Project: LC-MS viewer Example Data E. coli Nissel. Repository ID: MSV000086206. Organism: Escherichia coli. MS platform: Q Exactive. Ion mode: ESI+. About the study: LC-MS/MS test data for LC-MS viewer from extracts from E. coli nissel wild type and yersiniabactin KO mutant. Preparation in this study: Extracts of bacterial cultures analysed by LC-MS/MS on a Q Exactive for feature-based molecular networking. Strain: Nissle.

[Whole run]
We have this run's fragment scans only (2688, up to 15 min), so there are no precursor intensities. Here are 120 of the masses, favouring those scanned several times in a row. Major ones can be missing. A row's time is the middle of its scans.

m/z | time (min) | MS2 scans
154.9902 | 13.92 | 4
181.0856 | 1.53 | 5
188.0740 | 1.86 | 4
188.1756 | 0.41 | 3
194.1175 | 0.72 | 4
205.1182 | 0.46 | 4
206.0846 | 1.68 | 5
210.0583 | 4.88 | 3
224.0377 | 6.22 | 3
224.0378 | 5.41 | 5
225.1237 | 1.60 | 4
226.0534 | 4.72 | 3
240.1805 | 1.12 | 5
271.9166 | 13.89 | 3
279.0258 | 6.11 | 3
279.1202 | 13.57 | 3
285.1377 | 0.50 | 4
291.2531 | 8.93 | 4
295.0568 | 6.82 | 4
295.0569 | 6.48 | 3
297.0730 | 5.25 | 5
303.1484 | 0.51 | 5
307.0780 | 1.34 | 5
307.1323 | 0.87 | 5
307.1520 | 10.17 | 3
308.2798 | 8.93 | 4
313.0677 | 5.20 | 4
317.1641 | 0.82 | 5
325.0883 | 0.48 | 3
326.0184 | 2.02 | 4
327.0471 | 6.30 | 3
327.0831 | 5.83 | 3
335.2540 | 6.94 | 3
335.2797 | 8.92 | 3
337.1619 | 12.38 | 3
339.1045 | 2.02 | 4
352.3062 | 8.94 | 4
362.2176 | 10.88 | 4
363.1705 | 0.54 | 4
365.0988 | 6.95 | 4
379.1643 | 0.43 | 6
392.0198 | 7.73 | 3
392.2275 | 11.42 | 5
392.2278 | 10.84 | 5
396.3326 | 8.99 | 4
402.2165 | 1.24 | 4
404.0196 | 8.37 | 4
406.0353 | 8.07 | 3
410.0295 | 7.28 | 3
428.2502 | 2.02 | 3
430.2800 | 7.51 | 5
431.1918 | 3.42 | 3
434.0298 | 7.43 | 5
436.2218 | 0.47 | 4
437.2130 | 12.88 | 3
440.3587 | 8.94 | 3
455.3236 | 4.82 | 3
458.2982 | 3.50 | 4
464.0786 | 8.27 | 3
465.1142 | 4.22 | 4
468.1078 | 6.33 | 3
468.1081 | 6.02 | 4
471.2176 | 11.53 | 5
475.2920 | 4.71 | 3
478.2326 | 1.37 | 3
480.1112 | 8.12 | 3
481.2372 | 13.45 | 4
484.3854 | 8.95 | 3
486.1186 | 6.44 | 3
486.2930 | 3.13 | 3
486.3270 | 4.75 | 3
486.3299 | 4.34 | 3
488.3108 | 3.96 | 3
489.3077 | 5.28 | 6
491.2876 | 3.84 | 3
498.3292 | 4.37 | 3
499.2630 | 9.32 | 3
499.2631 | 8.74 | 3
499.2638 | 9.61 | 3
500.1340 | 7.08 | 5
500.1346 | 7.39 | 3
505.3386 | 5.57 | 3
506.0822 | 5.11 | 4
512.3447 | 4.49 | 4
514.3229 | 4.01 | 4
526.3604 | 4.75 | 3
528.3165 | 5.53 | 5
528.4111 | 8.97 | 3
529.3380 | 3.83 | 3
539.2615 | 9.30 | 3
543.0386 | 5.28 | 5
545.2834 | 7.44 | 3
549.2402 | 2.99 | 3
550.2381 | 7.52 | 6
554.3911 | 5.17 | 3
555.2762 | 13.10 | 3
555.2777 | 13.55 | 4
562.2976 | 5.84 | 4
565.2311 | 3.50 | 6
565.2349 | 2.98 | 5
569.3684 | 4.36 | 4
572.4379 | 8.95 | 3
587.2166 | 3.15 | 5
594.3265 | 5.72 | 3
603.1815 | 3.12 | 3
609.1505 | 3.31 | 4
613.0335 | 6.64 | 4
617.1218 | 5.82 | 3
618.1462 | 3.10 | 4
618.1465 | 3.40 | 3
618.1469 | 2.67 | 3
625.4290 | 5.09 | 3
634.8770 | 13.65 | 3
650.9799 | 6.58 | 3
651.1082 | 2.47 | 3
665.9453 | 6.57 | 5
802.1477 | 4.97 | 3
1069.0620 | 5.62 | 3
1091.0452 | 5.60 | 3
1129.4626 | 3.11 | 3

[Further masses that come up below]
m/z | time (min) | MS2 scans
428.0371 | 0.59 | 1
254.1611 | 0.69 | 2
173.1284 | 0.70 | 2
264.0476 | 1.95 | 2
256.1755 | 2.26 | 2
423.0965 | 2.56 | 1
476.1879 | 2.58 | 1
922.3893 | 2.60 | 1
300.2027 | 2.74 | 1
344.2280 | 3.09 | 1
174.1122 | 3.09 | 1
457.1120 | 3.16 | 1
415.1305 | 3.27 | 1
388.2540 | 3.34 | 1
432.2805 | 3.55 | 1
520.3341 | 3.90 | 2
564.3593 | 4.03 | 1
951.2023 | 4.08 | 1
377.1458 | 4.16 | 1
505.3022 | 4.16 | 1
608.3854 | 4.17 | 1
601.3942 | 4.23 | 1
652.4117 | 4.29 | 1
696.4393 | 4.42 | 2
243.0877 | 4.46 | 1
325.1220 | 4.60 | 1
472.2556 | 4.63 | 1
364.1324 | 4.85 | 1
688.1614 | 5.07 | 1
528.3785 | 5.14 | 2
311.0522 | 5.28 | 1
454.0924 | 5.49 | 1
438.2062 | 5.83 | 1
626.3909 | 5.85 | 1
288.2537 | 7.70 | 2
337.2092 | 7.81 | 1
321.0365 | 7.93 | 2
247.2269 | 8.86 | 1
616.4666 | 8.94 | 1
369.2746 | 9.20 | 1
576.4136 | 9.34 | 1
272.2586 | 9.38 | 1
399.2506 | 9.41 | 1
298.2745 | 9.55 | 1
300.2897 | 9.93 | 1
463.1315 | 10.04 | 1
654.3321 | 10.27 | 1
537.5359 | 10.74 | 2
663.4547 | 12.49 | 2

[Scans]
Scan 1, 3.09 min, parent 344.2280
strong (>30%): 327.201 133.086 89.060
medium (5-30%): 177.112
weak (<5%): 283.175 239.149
heptaethylene glycol, OCCOCCOCCOCCOCCOCCOCCO; C14H30O8, [M+NH4]+. No standard was run. Class: Organooxygen compounds.
Assigned peaks: 89.060: C4H9O2+ (*CCOCCO) | 133.086: C6H13O3+ (*CCOCCOCCO) | 177.112: C8H17O4+ (*CCOCCOCCOCCO) | 327.201: C14H31O8+ (loss of NH3)
Candidates for C14H30O8 [M+NH4]+, with the chance of each: 96% heptaethylene glycol, OCCOCCOCCOCCOCCOCCOCCO | 4% not listed

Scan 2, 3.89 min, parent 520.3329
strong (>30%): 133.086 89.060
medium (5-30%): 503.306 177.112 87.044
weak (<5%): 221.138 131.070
[M+NH4]+, C22H46O12, OCCOCCOCCOCCOCCOCCOCCOCCOCCOCCOCCO, undecaethylene glycol [level 2]. Belongs to Organooxygen compounds.
Assigned peaks: 87.044: C4H7O2+ | 89.060: C4H9O2+ (*CCOCCO) | 131.070: C6H11O3+ | 133.086: C6H13O3+ (*CCOCCOCCO) | 177.112: C8H17O4+ (*CCOCCOCCOCCO) | 221.138: C10H21O5+ (*CCOCCOCCOCCOCCO) | 503.306: C22H47O12+ (loss of NH3)

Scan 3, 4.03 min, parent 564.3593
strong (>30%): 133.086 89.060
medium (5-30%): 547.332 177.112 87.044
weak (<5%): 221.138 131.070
Level 2: dodecaethylene glycol | C24H50O13 | [M+NH4]+ | OCCOCCOCCOCCOCCOCCOCCOCCOCCOCCOCCOCCO. Compound class: Organic oxygen compounds / Organooxygen compounds.
Assigned peaks: 87.044: C4H7O2+ | 89.060: C4H9O2+ (*CCOCCO) | 131.070: C6H11O3+ | 133.086: C6H13O3+ (*CCOCCOCCO) | 177.112: C8H17O4+ (*CCOCCOCCOCCO) | 221.138: C10H21O5+ (*CCOCCOCCOCCOCCO) | 547.332: C24H51O13+ (loss of NH3)

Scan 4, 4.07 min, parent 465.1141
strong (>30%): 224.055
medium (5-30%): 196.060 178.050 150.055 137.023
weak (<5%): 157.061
Tentatively 2,3-dihydroxy-N-benzoylserine dimer, O=C(NC(COC(=O)C(CO)NC(=O)c1cccc(O)c1O)C(=O)O)c1cccc(O)c1O (C20H20N2O11, [M+H]+).
Assigned peaks: 137.023: C7H5O3+ | 150.055: C8H8NO2+ | 178.050: C9H8NO3+ | 196.060: C9H10NO4+ | 224.055: C10H10NO5+
Candidates for C20H20N2O11 [M+H]+, with the chance of each: 58% 2,3-dihydroxy-N-benzoylserine dimer, O=C(NC(COC(=O)C(CO)NC(=O)c1cccc(O)c1O)C(=O)O)c1cccc(O)c1O | 42% not listed

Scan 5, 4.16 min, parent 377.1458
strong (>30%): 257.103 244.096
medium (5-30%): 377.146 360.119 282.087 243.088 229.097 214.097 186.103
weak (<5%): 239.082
[M+H]+ of C17H20N4O6, probably Riboflavin, Cc1cc2nc3c(=O)[nH]c(=O)nc-3n(CC(O)C(O)C(O)CO)c2cc1C. Class: Pteridines and derivatives.
Assigned peaks: 186.103: C11H12N3+ (loss of C6H9NO6) | 214.097: C12H12N3O+ (loss of C5H9NO5) | 229.097: C13H13N2O2+ (loss of C4H8N2O4) | 243.088: C12H11N4O2+ (*n1c2nc(=O)[nH]c(=O)c-2nc2cc(C)c(C)cc21) | 244.096: C12H12N4O2+• | 257.103: C13H13N4O2+ (*Cn1c2nc(=O)[nH]c(=O)c-2nc2cc(C)c(C)cc21) | 282.087: C15H12N3O3+ | 360.119: C17H18N3O6+ (loss of NH3) | 377.146: C17H21N4O6+ precursor
Candidates for C17H20N4O6 [M+H]+, with the chance of each: 81% Riboflavin, Cc1cc2nc3c(=O)[nH]c(=O)nc-3n(CC(O)C(O)C(O)CO)c2cc1C | 19% not listed

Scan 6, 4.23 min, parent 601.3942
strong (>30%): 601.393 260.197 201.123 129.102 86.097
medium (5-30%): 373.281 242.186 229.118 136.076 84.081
[M+H]+ of C28H52N6O8; a weak lead is CC(C)CC(N)C(=O)NC(CC(C)C)C(=O)NC(CC(=O)O)C(=O)NC(CC(C)C)C(=O)NC(CCCCN)C(=O)O or something close to it.
Assigned peaks: 84.081: C5H10N+ | 86.097: C5H12N+ | 129.102: C6H13N2O+ | 136.076: C8H10NO+ | 201.123: C9H17N2O3+ | 229.118: C10H17N2O4+ | 242.186: C12H24N3O2+ | 260.197: C12H26N3O3+ | 373.281: C18H37N4O4+ | 601.393: C28H53N6O8+ precursor

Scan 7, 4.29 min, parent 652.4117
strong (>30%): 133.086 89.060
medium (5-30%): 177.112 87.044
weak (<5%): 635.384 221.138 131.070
[M+NH4]+ of C28H58O15. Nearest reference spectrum HO-PEG14-OH, OCCOCCOCCOCCOCCOCCOCCOCCOCCOCCOCCOCCOCCOCCO; the fit is partial, so an isomer is as likely.
Assigned peaks: 87.044: C4H7O2+ | 89.060: C4H9O2+ | 131.070: C6H11O3+ | 133.086: C6H13O3+ | 177.112: C8H17O4+ | 221.138: C10H21O5+

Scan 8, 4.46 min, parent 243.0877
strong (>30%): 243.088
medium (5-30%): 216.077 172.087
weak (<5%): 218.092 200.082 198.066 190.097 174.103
Neutral formula C12H10N4O2 ([M+H]+); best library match lumichrome, SMILES Cc1cc2nc3nc(O)nc(O)c3nc2cc1C. (Organoheterocyclic compounds / Pteridines and derivatives).
Assigned peaks: 172.087: C10H10N3+ (loss of C2HNO2) | 198.066: C11H8N3O+ (loss of CH3NO) | 200.082: C11H10N3O+ (loss of HNCO) | 216.077: C11H10N3O2+ (loss of HCN) | 243.088: C12H11N4O2+ precursor

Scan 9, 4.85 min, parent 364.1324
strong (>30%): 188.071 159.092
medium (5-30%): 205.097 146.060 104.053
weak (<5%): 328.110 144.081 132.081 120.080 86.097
[M+H]+ of C17H21N3O4S; a weak lead is CSCCC(NC=O)C(=O)NC(Cc1c[nH]c2ccccc12)C(=O)O or something close to it. Class: Carboxylic acids and derivatives.
Assigned peaks: 104.053: C4H10NS+ | 132.081: C9H10N+ | 146.060: C9H8NO+ | 159.092: C10H11N2+ | 188.071: C11H10NO2+ (loss of C6H12N2O2S) | 205.097: C11H13N2O2+ (loss of C6H9NO2S)

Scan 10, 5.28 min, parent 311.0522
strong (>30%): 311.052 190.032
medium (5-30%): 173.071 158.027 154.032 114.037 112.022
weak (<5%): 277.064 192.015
[M+H]+ of C13H14N2O3S2, probably O=C(O)C1CSC(C2CSC(c3ccccc3O)=N2)N1. Class: Carboxylic acids and derivatives.
Assigned peaks: 112.022: C5H6NS+ (loss of C8H9NO3S) | 114.037: C5H8NS+ (loss of C8H7NO3S) | 154.032: C7H8NOS+ (loss of C6H7NO2S) | 158.027: C6H8NO2S+ (loss of C7H7NOS) | 173.071: C10H9N2O+ (loss of C3H6O2S2) | 190.032: C10H8NOS+ (loss of C3H7NO2S) | 277.064: C13H13N2O3S+ (loss of H2S) | 311.052: C13H15N2O3S2+ precursor
Candidates for C13H14N2O3S2 [M+H]+, with the chance of each: 76% O=C(O)C1CSC(C2CSC(c3ccccc3O)=N2)N1 | 24% not listed

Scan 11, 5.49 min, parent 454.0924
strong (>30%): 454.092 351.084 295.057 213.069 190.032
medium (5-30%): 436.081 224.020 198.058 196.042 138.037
[M+H]+ of C19H23N3O4S3; a weak lead is Piscibactin, CC1(C(=O)O)CSC(CC(O)C2CSC(C3CSC(c4ccccc4O)=N3)N2)=N1 or something close to it. Class: Carboxylic acids and derivatives.
Assigned peaks: 138.037: C7H8NS+ | 190.032: C10H8NOS+ | 196.042: C9H10NO2S+ | 198.058: C9H12NO2S+ | 224.020: C10H10NOS2+ | 295.057: C13H15N2O2S2+ (loss of C6H9NO2S) | 351.084: C16H19N2O3S2+ (loss of C3H5NOS) | 436.081: C19H22N3O3S3+ (loss of H2O) | 454.092: C19H24N3O4S3+ precursor
Candidates for C19H23N3O4S3 [M+H]+, with the chance of each: 29% Piscibactin, CC1(C(=O)O)CSC(CC(O)C2CSC(C3CSC(c4ccccc4O)=N3)N2)=N1 | 71% not listed

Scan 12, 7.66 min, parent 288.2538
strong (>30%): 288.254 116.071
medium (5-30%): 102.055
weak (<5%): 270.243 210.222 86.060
[M+H]+ of C16H33NO3; a weak lead is 2-(dodecylamino)-3-hydroxybutanoic acid, CCCCCCCCCCCCNC(C(=O)O)C(C)O or something close to it.
Assigned peaks: 102.055: C4H8NO2+ (loss of C12H26O) | 116.071: C5H10NO2+ (loss of C11H24O) | 210.222: C14H28N+ (loss of C2H6O3) | 270.243: C16H32NO2+ (loss of H2O) | 288.254: C16H34NO3+ precursor

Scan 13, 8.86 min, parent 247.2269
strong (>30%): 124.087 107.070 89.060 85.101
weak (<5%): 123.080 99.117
[M+H]+ of C14H30O3; a weak lead is 2-(2-decoxyethoxy)ethanol, CCCCCCCCCCOCCOCCO or something close to it. Class: Organooxygen compounds.
Assigned peaks: 85.101: C6H13+ (loss of C8H18O3) | 99.117: C7H15+ (loss of C7H16O3) | 107.070: C4H11O3+ (loss of C10H20)

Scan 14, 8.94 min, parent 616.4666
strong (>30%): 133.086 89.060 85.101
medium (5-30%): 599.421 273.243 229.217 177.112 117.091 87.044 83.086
[M+NH4]+ of C30H62O11; a weak lead is CCCCCCCCCCOCCOCCOCCOCCOCCOCCOCCOCCOCCOCCO or something close to it. Class: Organooxygen compounds.
Assigned peaks: 83.086: C6H11+ | 85.101: C6H13+ | 87.044: C4H7O2+ | 89.060: C4H9O2+ | 117.091: C6H13O2+ | 133.086: C6H13O3+ | 177.112: C8H17O4+ | 229.217: C14H29O2+ | 273.243: C16H33O3+

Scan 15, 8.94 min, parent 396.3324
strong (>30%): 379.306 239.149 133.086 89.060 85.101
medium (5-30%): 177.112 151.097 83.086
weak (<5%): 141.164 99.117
[M+NH4]+ of C20H42O6; a weak lead is 2-[2-[2-[2-(2-decoxyethoxy)ethoxy]ethoxy]ethoxy]ethanol, CCCCCCCCCCOCCOCCOCCOCCOCCO or something close to it. Class: Organooxygen compounds.
Assigned peaks: 83.086: C6H11+ | 85.101: C6H13+ | 89.060: C4H9O2+ | 99.117: C7H15+ | 133.086: C6H13O3+ | 141.164: C10H21+ | 151.097: C6H15O4+ | 177.112: C8H17O4+ | 239.149: C10H23O6+ (loss of C10H23N) | 379.306: C20H43O6+ (loss of NH3)

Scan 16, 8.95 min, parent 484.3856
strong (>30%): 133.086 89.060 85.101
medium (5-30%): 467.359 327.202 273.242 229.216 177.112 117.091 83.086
[M+NH4]+ of C24H50O8; a weak lead is CCCCCCCCCCOCCOCCOCCOCCOCCOCCOCCO or something close to it. Class: Organooxygen compounds.
Assigned peaks: 83.086: C6H11+ | 85.101: C6H13+ | 89.060: C4H9O2+ | 117.091: C6H13O2+ | 133.086: C6H13O3+ | 177.112: C8H17O4+ | 229.216: C14H29O2+ | 327.202: C14H31O8+ (loss of C10H23N) | 467.359: C24H51O8+ (loss of NH3)

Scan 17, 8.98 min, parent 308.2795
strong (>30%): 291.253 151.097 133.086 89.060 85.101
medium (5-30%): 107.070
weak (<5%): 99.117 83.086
[M+NH4]+ of C16H34O4; a weak lead is 2-[2-(2-decoxyethoxy)ethoxy]ethanol, CCCCCCCCCCOCCOCCOCCO or something close to it. Class: Organooxygen compounds.
Assigned peaks: 85.101: C6H13+ | 107.070: C4H11O3+ | 151.097: C6H15O4+ (loss of C10H23N) | 291.253: C16H35O4+ (loss of NH3)

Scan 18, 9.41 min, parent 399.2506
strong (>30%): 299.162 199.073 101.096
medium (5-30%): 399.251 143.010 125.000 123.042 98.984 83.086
Putatively Tri(butoxyethyl)phosphate (C18H39O7P, [M+H]+): CCCCOCCOP(=O)(OCCOCCCC)OCCOCCCC. Class: Organic acids and derivatives / Organic phosphoric acids and derivatives.
Assigned peaks: 83.086: C6H11+ | 98.984: H4O4P+ | 101.096: C6H13O+ (*CCOCCCC) | 125.000: C2H6O4P+ | 143.010: C2H8O5P+ | 199.073: C6H16O5P+ | 299.162: C12H28O6P+ (*OP(=O)(OCCOCCCC)OCCOCCCC) | 399.251: C18H40O7P+ precursor

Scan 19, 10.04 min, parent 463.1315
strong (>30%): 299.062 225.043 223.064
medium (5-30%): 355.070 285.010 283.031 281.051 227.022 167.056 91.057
Level 2: C23H25F3N2O5S | [M+H-2H2O]+ | CC1CN(c2ccc(OC(F)(F)F)cc2)CC(C)N1S(=O)(=O)c1cccc2c1CC(C(=O)O)C2.
Assigned peaks: 91.057: C4H11S+ | 299.062: C16H9F2N2O2+ (loss of C7H13FOS)

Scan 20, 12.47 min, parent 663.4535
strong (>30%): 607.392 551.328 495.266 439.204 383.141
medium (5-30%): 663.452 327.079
[M+H]+, C42H63O4P, c1cc(C(C)(C)C)cc(C(C)(C)C)c1OP(=O)(Oc1ccc(C(C)(C)C)cc1C(C)(C)C)Oc1ccc(C(C)(C)C)cc1C(C)(C)C, Tris(2,4-di-tert-butylphenyl)phosphate [level 2]. Class: Organic phosphoric acids and derivatives.
Assigned peaks: 383.141: C22H24O4P+ | 439.204: C26H32O4P+ | 495.266: C30H40O4P+ (loss of C12H24) | 551.328: C34H48O4P+ (loss of C8H16) | 607.392: C38H56O4P+ (loss of C4H8) | 663.452: C42H64O4P+ precursor

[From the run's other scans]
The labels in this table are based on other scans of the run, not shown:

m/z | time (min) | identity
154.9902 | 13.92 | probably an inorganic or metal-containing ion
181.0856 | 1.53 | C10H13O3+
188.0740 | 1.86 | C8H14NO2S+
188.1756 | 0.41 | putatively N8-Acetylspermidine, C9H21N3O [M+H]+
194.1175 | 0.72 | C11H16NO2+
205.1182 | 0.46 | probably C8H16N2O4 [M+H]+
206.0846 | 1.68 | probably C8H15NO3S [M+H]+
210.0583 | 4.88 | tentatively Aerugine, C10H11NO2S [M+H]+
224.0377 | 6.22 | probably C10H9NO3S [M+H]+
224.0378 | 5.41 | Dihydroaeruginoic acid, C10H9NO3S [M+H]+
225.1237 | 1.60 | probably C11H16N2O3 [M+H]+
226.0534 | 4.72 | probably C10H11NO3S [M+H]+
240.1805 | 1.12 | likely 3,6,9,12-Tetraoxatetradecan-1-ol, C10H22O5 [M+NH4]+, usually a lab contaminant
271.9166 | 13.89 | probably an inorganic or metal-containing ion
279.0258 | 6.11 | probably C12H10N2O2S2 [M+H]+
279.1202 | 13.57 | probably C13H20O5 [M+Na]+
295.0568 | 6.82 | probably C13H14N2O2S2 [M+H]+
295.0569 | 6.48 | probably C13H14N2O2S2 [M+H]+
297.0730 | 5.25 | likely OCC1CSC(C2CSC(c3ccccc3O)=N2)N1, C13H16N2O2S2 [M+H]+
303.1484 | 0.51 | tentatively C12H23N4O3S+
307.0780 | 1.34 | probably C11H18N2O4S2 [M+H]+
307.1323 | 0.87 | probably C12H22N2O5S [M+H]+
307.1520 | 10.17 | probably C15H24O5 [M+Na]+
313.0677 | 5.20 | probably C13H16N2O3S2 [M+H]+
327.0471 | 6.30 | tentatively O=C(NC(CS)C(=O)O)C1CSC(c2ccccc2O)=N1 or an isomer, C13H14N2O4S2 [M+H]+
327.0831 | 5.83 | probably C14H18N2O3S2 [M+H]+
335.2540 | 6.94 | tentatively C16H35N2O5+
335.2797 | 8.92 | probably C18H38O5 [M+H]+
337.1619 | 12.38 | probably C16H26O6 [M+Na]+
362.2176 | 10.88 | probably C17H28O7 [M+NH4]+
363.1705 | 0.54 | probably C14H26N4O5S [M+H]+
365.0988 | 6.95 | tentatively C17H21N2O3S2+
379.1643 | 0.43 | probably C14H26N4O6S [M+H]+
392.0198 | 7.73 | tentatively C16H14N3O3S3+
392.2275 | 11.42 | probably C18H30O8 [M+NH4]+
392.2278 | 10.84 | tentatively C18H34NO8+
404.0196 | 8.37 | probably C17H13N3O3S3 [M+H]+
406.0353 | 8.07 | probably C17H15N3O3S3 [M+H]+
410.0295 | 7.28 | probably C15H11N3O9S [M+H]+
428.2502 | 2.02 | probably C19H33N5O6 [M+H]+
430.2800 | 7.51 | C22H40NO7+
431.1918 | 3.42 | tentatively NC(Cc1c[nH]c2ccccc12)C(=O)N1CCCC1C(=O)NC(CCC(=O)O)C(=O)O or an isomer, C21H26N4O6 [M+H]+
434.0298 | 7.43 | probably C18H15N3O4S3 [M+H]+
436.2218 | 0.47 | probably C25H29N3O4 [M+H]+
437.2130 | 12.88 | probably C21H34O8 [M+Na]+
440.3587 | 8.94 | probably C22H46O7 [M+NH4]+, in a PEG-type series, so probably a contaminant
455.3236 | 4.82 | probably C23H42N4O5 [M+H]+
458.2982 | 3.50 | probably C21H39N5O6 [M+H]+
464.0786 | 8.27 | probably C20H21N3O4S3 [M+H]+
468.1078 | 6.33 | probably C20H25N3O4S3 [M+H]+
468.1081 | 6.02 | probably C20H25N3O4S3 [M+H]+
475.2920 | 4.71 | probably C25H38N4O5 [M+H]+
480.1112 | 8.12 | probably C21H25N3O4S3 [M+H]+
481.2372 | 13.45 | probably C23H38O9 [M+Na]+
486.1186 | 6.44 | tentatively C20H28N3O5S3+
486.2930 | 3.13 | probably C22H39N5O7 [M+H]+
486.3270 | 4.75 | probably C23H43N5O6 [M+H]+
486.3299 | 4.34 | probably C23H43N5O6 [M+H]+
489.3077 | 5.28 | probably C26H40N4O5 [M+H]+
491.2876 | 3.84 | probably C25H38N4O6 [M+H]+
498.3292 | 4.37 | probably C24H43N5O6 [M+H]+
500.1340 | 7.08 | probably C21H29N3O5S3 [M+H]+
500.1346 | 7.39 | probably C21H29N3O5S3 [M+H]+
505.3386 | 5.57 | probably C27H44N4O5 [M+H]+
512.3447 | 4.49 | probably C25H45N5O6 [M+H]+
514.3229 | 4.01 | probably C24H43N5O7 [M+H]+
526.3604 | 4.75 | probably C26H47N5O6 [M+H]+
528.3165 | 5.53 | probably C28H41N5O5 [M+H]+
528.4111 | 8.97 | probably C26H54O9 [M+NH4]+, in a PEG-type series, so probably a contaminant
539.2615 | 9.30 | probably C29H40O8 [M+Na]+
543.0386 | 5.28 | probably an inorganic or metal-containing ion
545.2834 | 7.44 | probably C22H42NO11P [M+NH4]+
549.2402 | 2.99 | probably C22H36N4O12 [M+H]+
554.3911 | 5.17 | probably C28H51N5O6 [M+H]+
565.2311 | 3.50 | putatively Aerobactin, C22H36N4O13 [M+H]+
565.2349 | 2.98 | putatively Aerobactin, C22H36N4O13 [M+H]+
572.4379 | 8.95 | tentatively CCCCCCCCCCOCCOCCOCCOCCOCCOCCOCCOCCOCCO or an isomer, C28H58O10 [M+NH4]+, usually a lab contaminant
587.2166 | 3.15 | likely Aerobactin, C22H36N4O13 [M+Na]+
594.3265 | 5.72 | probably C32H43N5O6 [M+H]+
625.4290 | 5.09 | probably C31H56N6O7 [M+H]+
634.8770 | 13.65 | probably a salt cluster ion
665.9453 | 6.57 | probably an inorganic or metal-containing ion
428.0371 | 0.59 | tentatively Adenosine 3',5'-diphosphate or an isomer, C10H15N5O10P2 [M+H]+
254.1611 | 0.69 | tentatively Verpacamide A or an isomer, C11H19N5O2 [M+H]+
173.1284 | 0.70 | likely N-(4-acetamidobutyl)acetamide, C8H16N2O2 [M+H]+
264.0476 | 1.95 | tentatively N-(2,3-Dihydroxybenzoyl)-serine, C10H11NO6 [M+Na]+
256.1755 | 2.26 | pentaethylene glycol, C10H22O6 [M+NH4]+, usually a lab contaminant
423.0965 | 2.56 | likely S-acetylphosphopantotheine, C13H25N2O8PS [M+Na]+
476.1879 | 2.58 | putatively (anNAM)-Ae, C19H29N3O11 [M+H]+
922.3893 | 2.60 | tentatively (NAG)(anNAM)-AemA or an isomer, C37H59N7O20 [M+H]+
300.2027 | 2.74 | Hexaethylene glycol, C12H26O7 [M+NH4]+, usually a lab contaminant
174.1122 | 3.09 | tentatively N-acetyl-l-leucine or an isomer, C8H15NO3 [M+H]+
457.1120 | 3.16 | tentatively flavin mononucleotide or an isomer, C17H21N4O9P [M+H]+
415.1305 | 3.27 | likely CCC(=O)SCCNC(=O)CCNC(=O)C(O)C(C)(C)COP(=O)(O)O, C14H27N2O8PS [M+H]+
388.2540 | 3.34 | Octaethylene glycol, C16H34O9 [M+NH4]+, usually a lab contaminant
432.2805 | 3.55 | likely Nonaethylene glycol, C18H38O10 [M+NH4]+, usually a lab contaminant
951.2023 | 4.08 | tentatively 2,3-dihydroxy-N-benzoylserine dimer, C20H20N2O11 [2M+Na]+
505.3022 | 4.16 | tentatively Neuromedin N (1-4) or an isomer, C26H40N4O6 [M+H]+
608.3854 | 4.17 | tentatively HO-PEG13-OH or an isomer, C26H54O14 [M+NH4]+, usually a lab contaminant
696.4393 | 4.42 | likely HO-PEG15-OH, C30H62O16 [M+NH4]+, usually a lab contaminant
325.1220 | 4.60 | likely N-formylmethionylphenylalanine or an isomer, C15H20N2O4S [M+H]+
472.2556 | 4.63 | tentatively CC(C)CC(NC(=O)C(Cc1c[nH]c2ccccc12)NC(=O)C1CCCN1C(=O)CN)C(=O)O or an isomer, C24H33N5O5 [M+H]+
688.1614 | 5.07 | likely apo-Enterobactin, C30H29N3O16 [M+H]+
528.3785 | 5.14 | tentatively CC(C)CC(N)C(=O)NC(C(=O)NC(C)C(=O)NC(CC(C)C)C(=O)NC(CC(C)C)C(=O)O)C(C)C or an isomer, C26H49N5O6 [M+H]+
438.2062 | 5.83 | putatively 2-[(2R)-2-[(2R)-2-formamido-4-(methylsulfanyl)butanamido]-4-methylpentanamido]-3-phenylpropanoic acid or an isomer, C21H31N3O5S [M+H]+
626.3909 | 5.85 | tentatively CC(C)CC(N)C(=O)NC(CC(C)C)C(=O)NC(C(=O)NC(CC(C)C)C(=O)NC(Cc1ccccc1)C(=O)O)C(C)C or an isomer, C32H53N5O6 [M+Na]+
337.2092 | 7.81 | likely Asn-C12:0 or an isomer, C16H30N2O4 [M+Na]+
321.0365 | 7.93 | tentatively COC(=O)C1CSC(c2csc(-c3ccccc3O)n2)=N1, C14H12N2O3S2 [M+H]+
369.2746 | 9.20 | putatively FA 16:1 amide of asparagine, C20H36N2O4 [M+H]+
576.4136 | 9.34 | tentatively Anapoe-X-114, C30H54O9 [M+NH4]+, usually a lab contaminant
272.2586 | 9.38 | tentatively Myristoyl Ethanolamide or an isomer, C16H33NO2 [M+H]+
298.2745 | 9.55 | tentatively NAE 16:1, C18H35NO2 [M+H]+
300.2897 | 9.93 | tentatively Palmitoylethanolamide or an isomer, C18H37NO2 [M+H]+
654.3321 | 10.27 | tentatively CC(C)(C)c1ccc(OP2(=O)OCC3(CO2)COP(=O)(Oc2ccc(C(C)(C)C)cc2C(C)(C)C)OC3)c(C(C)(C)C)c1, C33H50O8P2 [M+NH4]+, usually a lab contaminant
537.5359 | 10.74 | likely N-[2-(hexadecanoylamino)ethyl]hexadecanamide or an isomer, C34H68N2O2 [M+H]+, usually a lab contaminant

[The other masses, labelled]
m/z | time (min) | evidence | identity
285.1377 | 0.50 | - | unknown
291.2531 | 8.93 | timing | probably [M+H]+ of the molecule that gives 308.2798 (tentatively 2-[2-(2-decoxyethoxy)ethoxy]ethanol or an isomer), usually a lab contaminant
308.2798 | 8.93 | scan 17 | tentatively 2-[2-(2-decoxyethoxy)ethoxy]ethanol or an isomer, C16H34O4 [M+NH4]+, usually a lab contaminant
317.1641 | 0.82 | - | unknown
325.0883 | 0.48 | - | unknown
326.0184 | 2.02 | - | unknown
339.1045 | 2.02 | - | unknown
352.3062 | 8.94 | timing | probably [M+NH4]+ of the molecule that gives 335.2797 (C18H38O5)
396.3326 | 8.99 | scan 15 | tentatively 2-[2-[2-[2-(2-decoxyethoxy)ethoxy]ethoxy]ethoxy]ethanol or an isomer, C20H42O6 [M+NH4]+, usually a lab contaminant
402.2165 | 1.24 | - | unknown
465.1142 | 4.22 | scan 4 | tentatively 2,3-dihydroxy-N-benzoylserine dimer, C20H20N2O11 [M+H]+
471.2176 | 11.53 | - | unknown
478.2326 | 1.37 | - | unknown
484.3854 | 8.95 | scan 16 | tentatively CCCCCCCCCCOCCOCCOCCOCCOCCOCCOCCO or an isomer, C24H50O8 [M+NH4]+, usually a lab contaminant
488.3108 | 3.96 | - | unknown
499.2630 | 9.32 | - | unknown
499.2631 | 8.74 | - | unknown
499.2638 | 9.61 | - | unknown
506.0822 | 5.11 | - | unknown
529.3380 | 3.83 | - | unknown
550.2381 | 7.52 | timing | probably [M+Na]+ of the molecule that gives 545.2834 (C22H42NO11P)
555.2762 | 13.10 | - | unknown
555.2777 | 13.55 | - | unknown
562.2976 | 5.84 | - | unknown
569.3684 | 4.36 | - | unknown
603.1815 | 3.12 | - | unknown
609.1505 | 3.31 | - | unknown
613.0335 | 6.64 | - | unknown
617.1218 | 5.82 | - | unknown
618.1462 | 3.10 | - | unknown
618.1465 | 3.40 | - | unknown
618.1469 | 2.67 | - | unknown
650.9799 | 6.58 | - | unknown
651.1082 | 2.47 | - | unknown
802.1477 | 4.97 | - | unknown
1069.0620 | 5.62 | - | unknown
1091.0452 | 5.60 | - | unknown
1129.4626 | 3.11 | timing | probably [2M+H]+ of the molecule that gives 587.2166 (likely Aerobactin)
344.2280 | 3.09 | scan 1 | heptaethylene glycol, C14H30O8 [M+NH4]+, usually a lab contaminant
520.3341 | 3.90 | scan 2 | putatively undecaethylene glycol, C22H46O12 [M+NH4]+, usually a lab contaminant
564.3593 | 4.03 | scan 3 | putatively dodecaethylene glycol, C24H50O13 [M+NH4]+, usually a lab contaminant
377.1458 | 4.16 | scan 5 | likely Riboflavin, C17H20N4O6 [M+H]+
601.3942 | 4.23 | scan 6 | tentatively CC(C)CC(N)C(=O)NC(CC(C)C)C(=O)NC(CC(=O)O)C(=O)NC(CC(C)C)C(=O)NC(CCCCN)C(=O)O or an isomer, C28H52N6O8 [M+H]+
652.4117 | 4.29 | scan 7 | tentatively HO-PEG14-OH or an isomer, C28H58O15 [M+NH4]+, usually a lab contaminant
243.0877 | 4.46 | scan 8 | putatively lumichrome, C12H10N4O2 [M+H]+
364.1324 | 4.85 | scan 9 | tentatively CSCCC(NC=O)C(=O)NC(Cc1c[nH]c2ccccc12)C(=O)O or an isomer, C17H21N3O4S [M+H]+
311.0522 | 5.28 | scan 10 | likely O=C(O)C1CSC(C2CSC(c3ccccc3O)=N2)N1, C13H14N2O3S2 [M+H]+
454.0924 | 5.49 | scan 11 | tentatively Piscibactin or an isomer, C19H23N3O4S3 [M+H]+
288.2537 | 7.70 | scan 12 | tentatively 2-(dodecylamino)-3-hydroxybutanoic acid or an isomer, C16H33NO3 [M+H]+
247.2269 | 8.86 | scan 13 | tentatively 2-(2-decoxyethoxy)ethanol or an isomer, C14H30O3 [M+H]+, usually a lab contaminant
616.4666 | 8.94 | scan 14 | tentatively CCCCCCCCCCOCCOCCOCCOCCOCCOCCOCCOCCOCCOCCO or an isomer, C30H62O11 [M+NH4]+, usually a lab contaminant
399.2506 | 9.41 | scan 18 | putatively Tri(butoxyethyl)phosphate, C18H39O7P [M+H]+, usually a lab contaminant
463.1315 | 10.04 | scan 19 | putatively CC1CN(c2ccc(OC(F)(F)F)cc2)CC(C)N1S(=O)(=O)c1cccc2c1CC(C(=O)O)C2, C23H25F3N2O5S [M+H-2H2O]+
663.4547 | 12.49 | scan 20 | putatively Tris(2,4-di-tert-butylphenyl)phosphate, C42H63O4P [M+H]+, usually a lab contaminant

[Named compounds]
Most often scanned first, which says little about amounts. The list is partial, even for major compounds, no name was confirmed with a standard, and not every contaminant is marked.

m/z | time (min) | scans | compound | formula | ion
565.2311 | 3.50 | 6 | putatively Aerobactin | C22H36N4O13 | [M+H]+
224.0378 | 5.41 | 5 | Dihydroaeruginoic acid | C10H9NO3S | [M+H]+
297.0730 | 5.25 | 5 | likely OCC1CSC(C2CSC(c3ccccc3O)=N2)N1 | C13H16N2O2S2 | [M+H]+
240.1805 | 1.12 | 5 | likely 3,6,9,12-Tetraoxatetradecan-1-ol, usually a lab contaminant | C10H22O5 | [M+NH4]+
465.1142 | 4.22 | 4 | tentatively 2,3-dihydroxy-N-benzoylserine dimer | C20H20N2O11 | [M+H]+
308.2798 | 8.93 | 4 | tentatively 2-[2-(2-decoxyethoxy)ethoxy]ethanol or an isomer, usually a lab contaminant | C16H34O4 | [M+NH4]+
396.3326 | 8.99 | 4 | tentatively 2-[2-[2-[2-(2-decoxyethoxy)ethoxy]ethoxy]ethoxy]ethanol or an isomer, usually a lab contaminant | C20H42O6 | [M+NH4]+
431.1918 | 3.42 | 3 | tentatively NC(Cc1c[nH]c2ccccc12)C(=O)N1CCCC1C(=O)NC(CCC(=O)O)C(=O)O or an isomer | C21H26N4O6 | [M+H]+
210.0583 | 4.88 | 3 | tentatively Aerugine | C10H11NO2S | [M+H]+
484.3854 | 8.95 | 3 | tentatively CCCCCCCCCCOCCOCCOCCOCCOCCOCCOCCO or an isomer, usually a lab contaminant | C24H50O8 | [M+NH4]+
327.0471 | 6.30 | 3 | tentatively O=C(NC(CS)C(=O)O)C1CSC(c2ccccc2O)=N1 or an isomer | C13H14N2O4S2 | [M+H]+
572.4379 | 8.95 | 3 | tentatively CCCCCCCCCCOCCOCCOCCOCCOCCOCCOCCOCCOCCO or an isomer, usually a lab contaminant | C28H58O10 | [M+NH4]+
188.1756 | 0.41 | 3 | putatively N8-Acetylspermidine | C9H21N3O | [M+H]+
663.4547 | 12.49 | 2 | putatively Tris(2,4-di-tert-butylphenyl)phosphate, usually a lab contaminant | C42H63O4P | [M+H]+
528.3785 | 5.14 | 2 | tentatively CC(C)CC(N)C(=O)NC(C(=O)NC(C)C(=O)NC(CC(C)C)C(=O)NC(CC(C)C)C(=O)O)C(C)C or an isomer | C26H49N5O6 | [M+H]+
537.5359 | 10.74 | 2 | likely N-[2-(hexadecanoylamino)ethyl]hexadecanamide or an isomer, usually a lab contaminant | C34H68N2O2 | [M+H]+
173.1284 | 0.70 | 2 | likely N-(4-acetamidobutyl)acetamide | C8H16N2O2 | [M+H]+
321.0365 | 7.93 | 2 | tentatively COC(=O)C1CSC(c2csc(-c3ccccc3O)n2)=N1 | C14H12N2O3S2 | [M+H]+
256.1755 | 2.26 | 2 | pentaethylene glycol, usually a lab contaminant | C10H22O6 | [M+NH4]+
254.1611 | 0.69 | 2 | tentatively Verpacamide A or an isomer | C11H19N5O2 | [M+H]+
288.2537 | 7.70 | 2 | tentatively 2-(dodecylamino)-3-hydroxybutanoic acid or an isomer | C16H33NO3 | [M+H]+
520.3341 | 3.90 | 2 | putatively undecaethylene glycol, usually a lab contaminant | C22H46O12 | [M+NH4]+
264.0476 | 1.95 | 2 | tentatively N-(2,3-Dihydroxybenzoyl)-serine | C10H11NO6 | [M+Na]+
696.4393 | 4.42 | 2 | likely HO-PEG15-OH, usually a lab contaminant | C30H62O16 | [M+NH4]+
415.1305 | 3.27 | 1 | likely CCC(=O)SCCNC(=O)CCNC(=O)C(O)C(C)(C)COP(=O)(O)O | C14H27N2O8PS | [M+H]+
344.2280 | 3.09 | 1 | heptaethylene glycol, usually a lab contaminant | C14H30O8 | [M+NH4]+
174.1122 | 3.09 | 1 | tentatively N-acetyl-l-leucine or an isomer | C8H15NO3 | [M+H]+
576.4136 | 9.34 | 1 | tentatively Anapoe-X-114, usually a lab contaminant | C30H54O9 | [M+NH4]+
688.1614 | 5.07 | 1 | likely apo-Enterobactin | C30H29N3O16 | [M+H]+
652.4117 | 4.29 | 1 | tentatively HO-PEG14-OH or an isomer, usually a lab contaminant | C28H58O15 | [M+NH4]+
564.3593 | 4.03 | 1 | putatively dodecaethylene glycol, usually a lab contaminant | C24H50O13 | [M+NH4]+
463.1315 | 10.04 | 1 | putatively CC1CN(c2ccc(OC(F)(F)F)cc2)CC(C)N1S(=O)(=O)c1cccc2c1CC(C(=O)O)C2 | C23H25F3N2O5S | [M+H-2H2O]+
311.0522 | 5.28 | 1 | likely O=C(O)C1CSC(C2CSC(c3ccccc3O)=N2)N1 | C13H14N2O3S2 | [M+H]+
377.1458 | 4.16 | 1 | likely Riboflavin | C17H20N4O6 | [M+H]+
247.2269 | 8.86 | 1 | tentatively 2-(2-decoxyethoxy)ethanol or an isomer, usually a lab contaminant | C14H30O3 | [M+H]+
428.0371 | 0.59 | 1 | tentatively Adenosine 3',5'-diphosphate or an isomer | C10H15N5O10P2 | [M+H]+
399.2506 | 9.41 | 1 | putatively Tri(butoxyethyl)phosphate, usually a lab contaminant | C18H39O7P | [M+H]+
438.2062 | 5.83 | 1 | putatively 2-[(2R)-2-[(2R)-2-formamido-4-(methylsulfanyl)butanamido]-4-methylpentanamido]-3-phenylpropanoic acid or an isomer | C21H31N3O5S | [M+H]+
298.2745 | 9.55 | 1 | tentatively NAE 16:1 | C18H35NO2 | [M+H]+
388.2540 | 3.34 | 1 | Octaethylene glycol, usually a lab contaminant | C16H34O9 | [M+NH4]+
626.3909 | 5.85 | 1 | tentatively CC(C)CC(N)C(=O)NC(CC(C)C)C(=O)NC(C(=O)NC(CC(C)C)C(=O)NC(Cc1ccccc1)C(=O)O)C(C)C or an isomer | C32H53N5O6 | [M+Na]+
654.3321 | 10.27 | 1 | tentatively CC(C)(C)c1ccc(OP2(=O)OCC3(CO2)COP(=O)(Oc2ccc(C(C)(C)C)cc2C(C)(C)C)OC3)c(C(C)(C)C)c1, usually a lab contaminant | C33H50O8P2 | [M+NH4]+
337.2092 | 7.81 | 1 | likely Asn-C12:0 or an isomer | C16H30N2O4 | [M+Na]+
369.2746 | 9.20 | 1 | putatively FA 16:1 amide of asparagine | C20H36N2O4 | [M+H]+
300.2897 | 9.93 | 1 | tentatively Palmitoylethanolamide or an isomer | C18H37NO2 | [M+H]+
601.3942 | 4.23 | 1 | tentatively CC(C)CC(N)C(=O)NC(CC(C)C)C(=O)NC(CC(=O)O)C(=O)NC(CC(C)C)C(=O)NC(CCCCN)C(=O)O or an isomer | C28H52N6O8 | [M+H]+
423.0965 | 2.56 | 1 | likely S-acetylphosphopantotheine | C13H25N2O8PS | [M+Na]+
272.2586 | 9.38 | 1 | tentatively Myristoyl Ethanolamide or an isomer | C16H33NO2 | [M+H]+
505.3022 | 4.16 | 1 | tentatively Neuromedin N (1-4) or an isomer | C26H40N4O6 | [M+H]+
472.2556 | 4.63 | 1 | tentatively CC(C)CC(NC(=O)C(Cc1c[nH]c2ccccc12)NC(=O)C1CCCN1C(=O)CN)C(=O)O or an isomer | C24H33N5O5 | [M+H]+
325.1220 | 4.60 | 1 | likely N-formylmethionylphenylalanine or an isomer | C15H20N2O4S | [M+H]+
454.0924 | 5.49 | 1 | tentatively Piscibactin or an isomer | C19H23N3O4S3 | [M+H]+
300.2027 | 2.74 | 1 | Hexaethylene glycol, usually a lab contaminant | C12H26O7 | [M+NH4]+
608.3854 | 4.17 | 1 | tentatively HO-PEG13-OH or an isomer, usually a lab contaminant | C26H54O14 | [M+NH4]+
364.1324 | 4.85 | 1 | tentatively CSCCC(NC=O)C(=O)NC(Cc1c[nH]c2ccccc12)C(=O)O or an isomer | C17H21N3O4S | [M+H]+
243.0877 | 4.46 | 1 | putatively lumichrome | C12H10N4O2 | [M+H]+
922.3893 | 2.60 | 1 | tentatively (NAG)(anNAM)-AemA or an isomer | C37H59N7O20 | [M+H]+
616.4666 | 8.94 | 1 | tentatively CCCCCCCCCCOCCOCCOCCOCCOCCOCCOCCOCCOCCOCCO or an isomer, usually a lab contaminant | C30H62O11 | [M+NH4]+
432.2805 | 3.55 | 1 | likely Nonaethylene glycol, usually a lab contaminant | C18H38O10 | [M+NH4]+
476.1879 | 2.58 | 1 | putatively (anNAM)-Ae | C19H29N3O11 | [M+H]+
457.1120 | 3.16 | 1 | tentatively flavin mononucleotide or an isomer | C17H21N4O9P | [M+H]+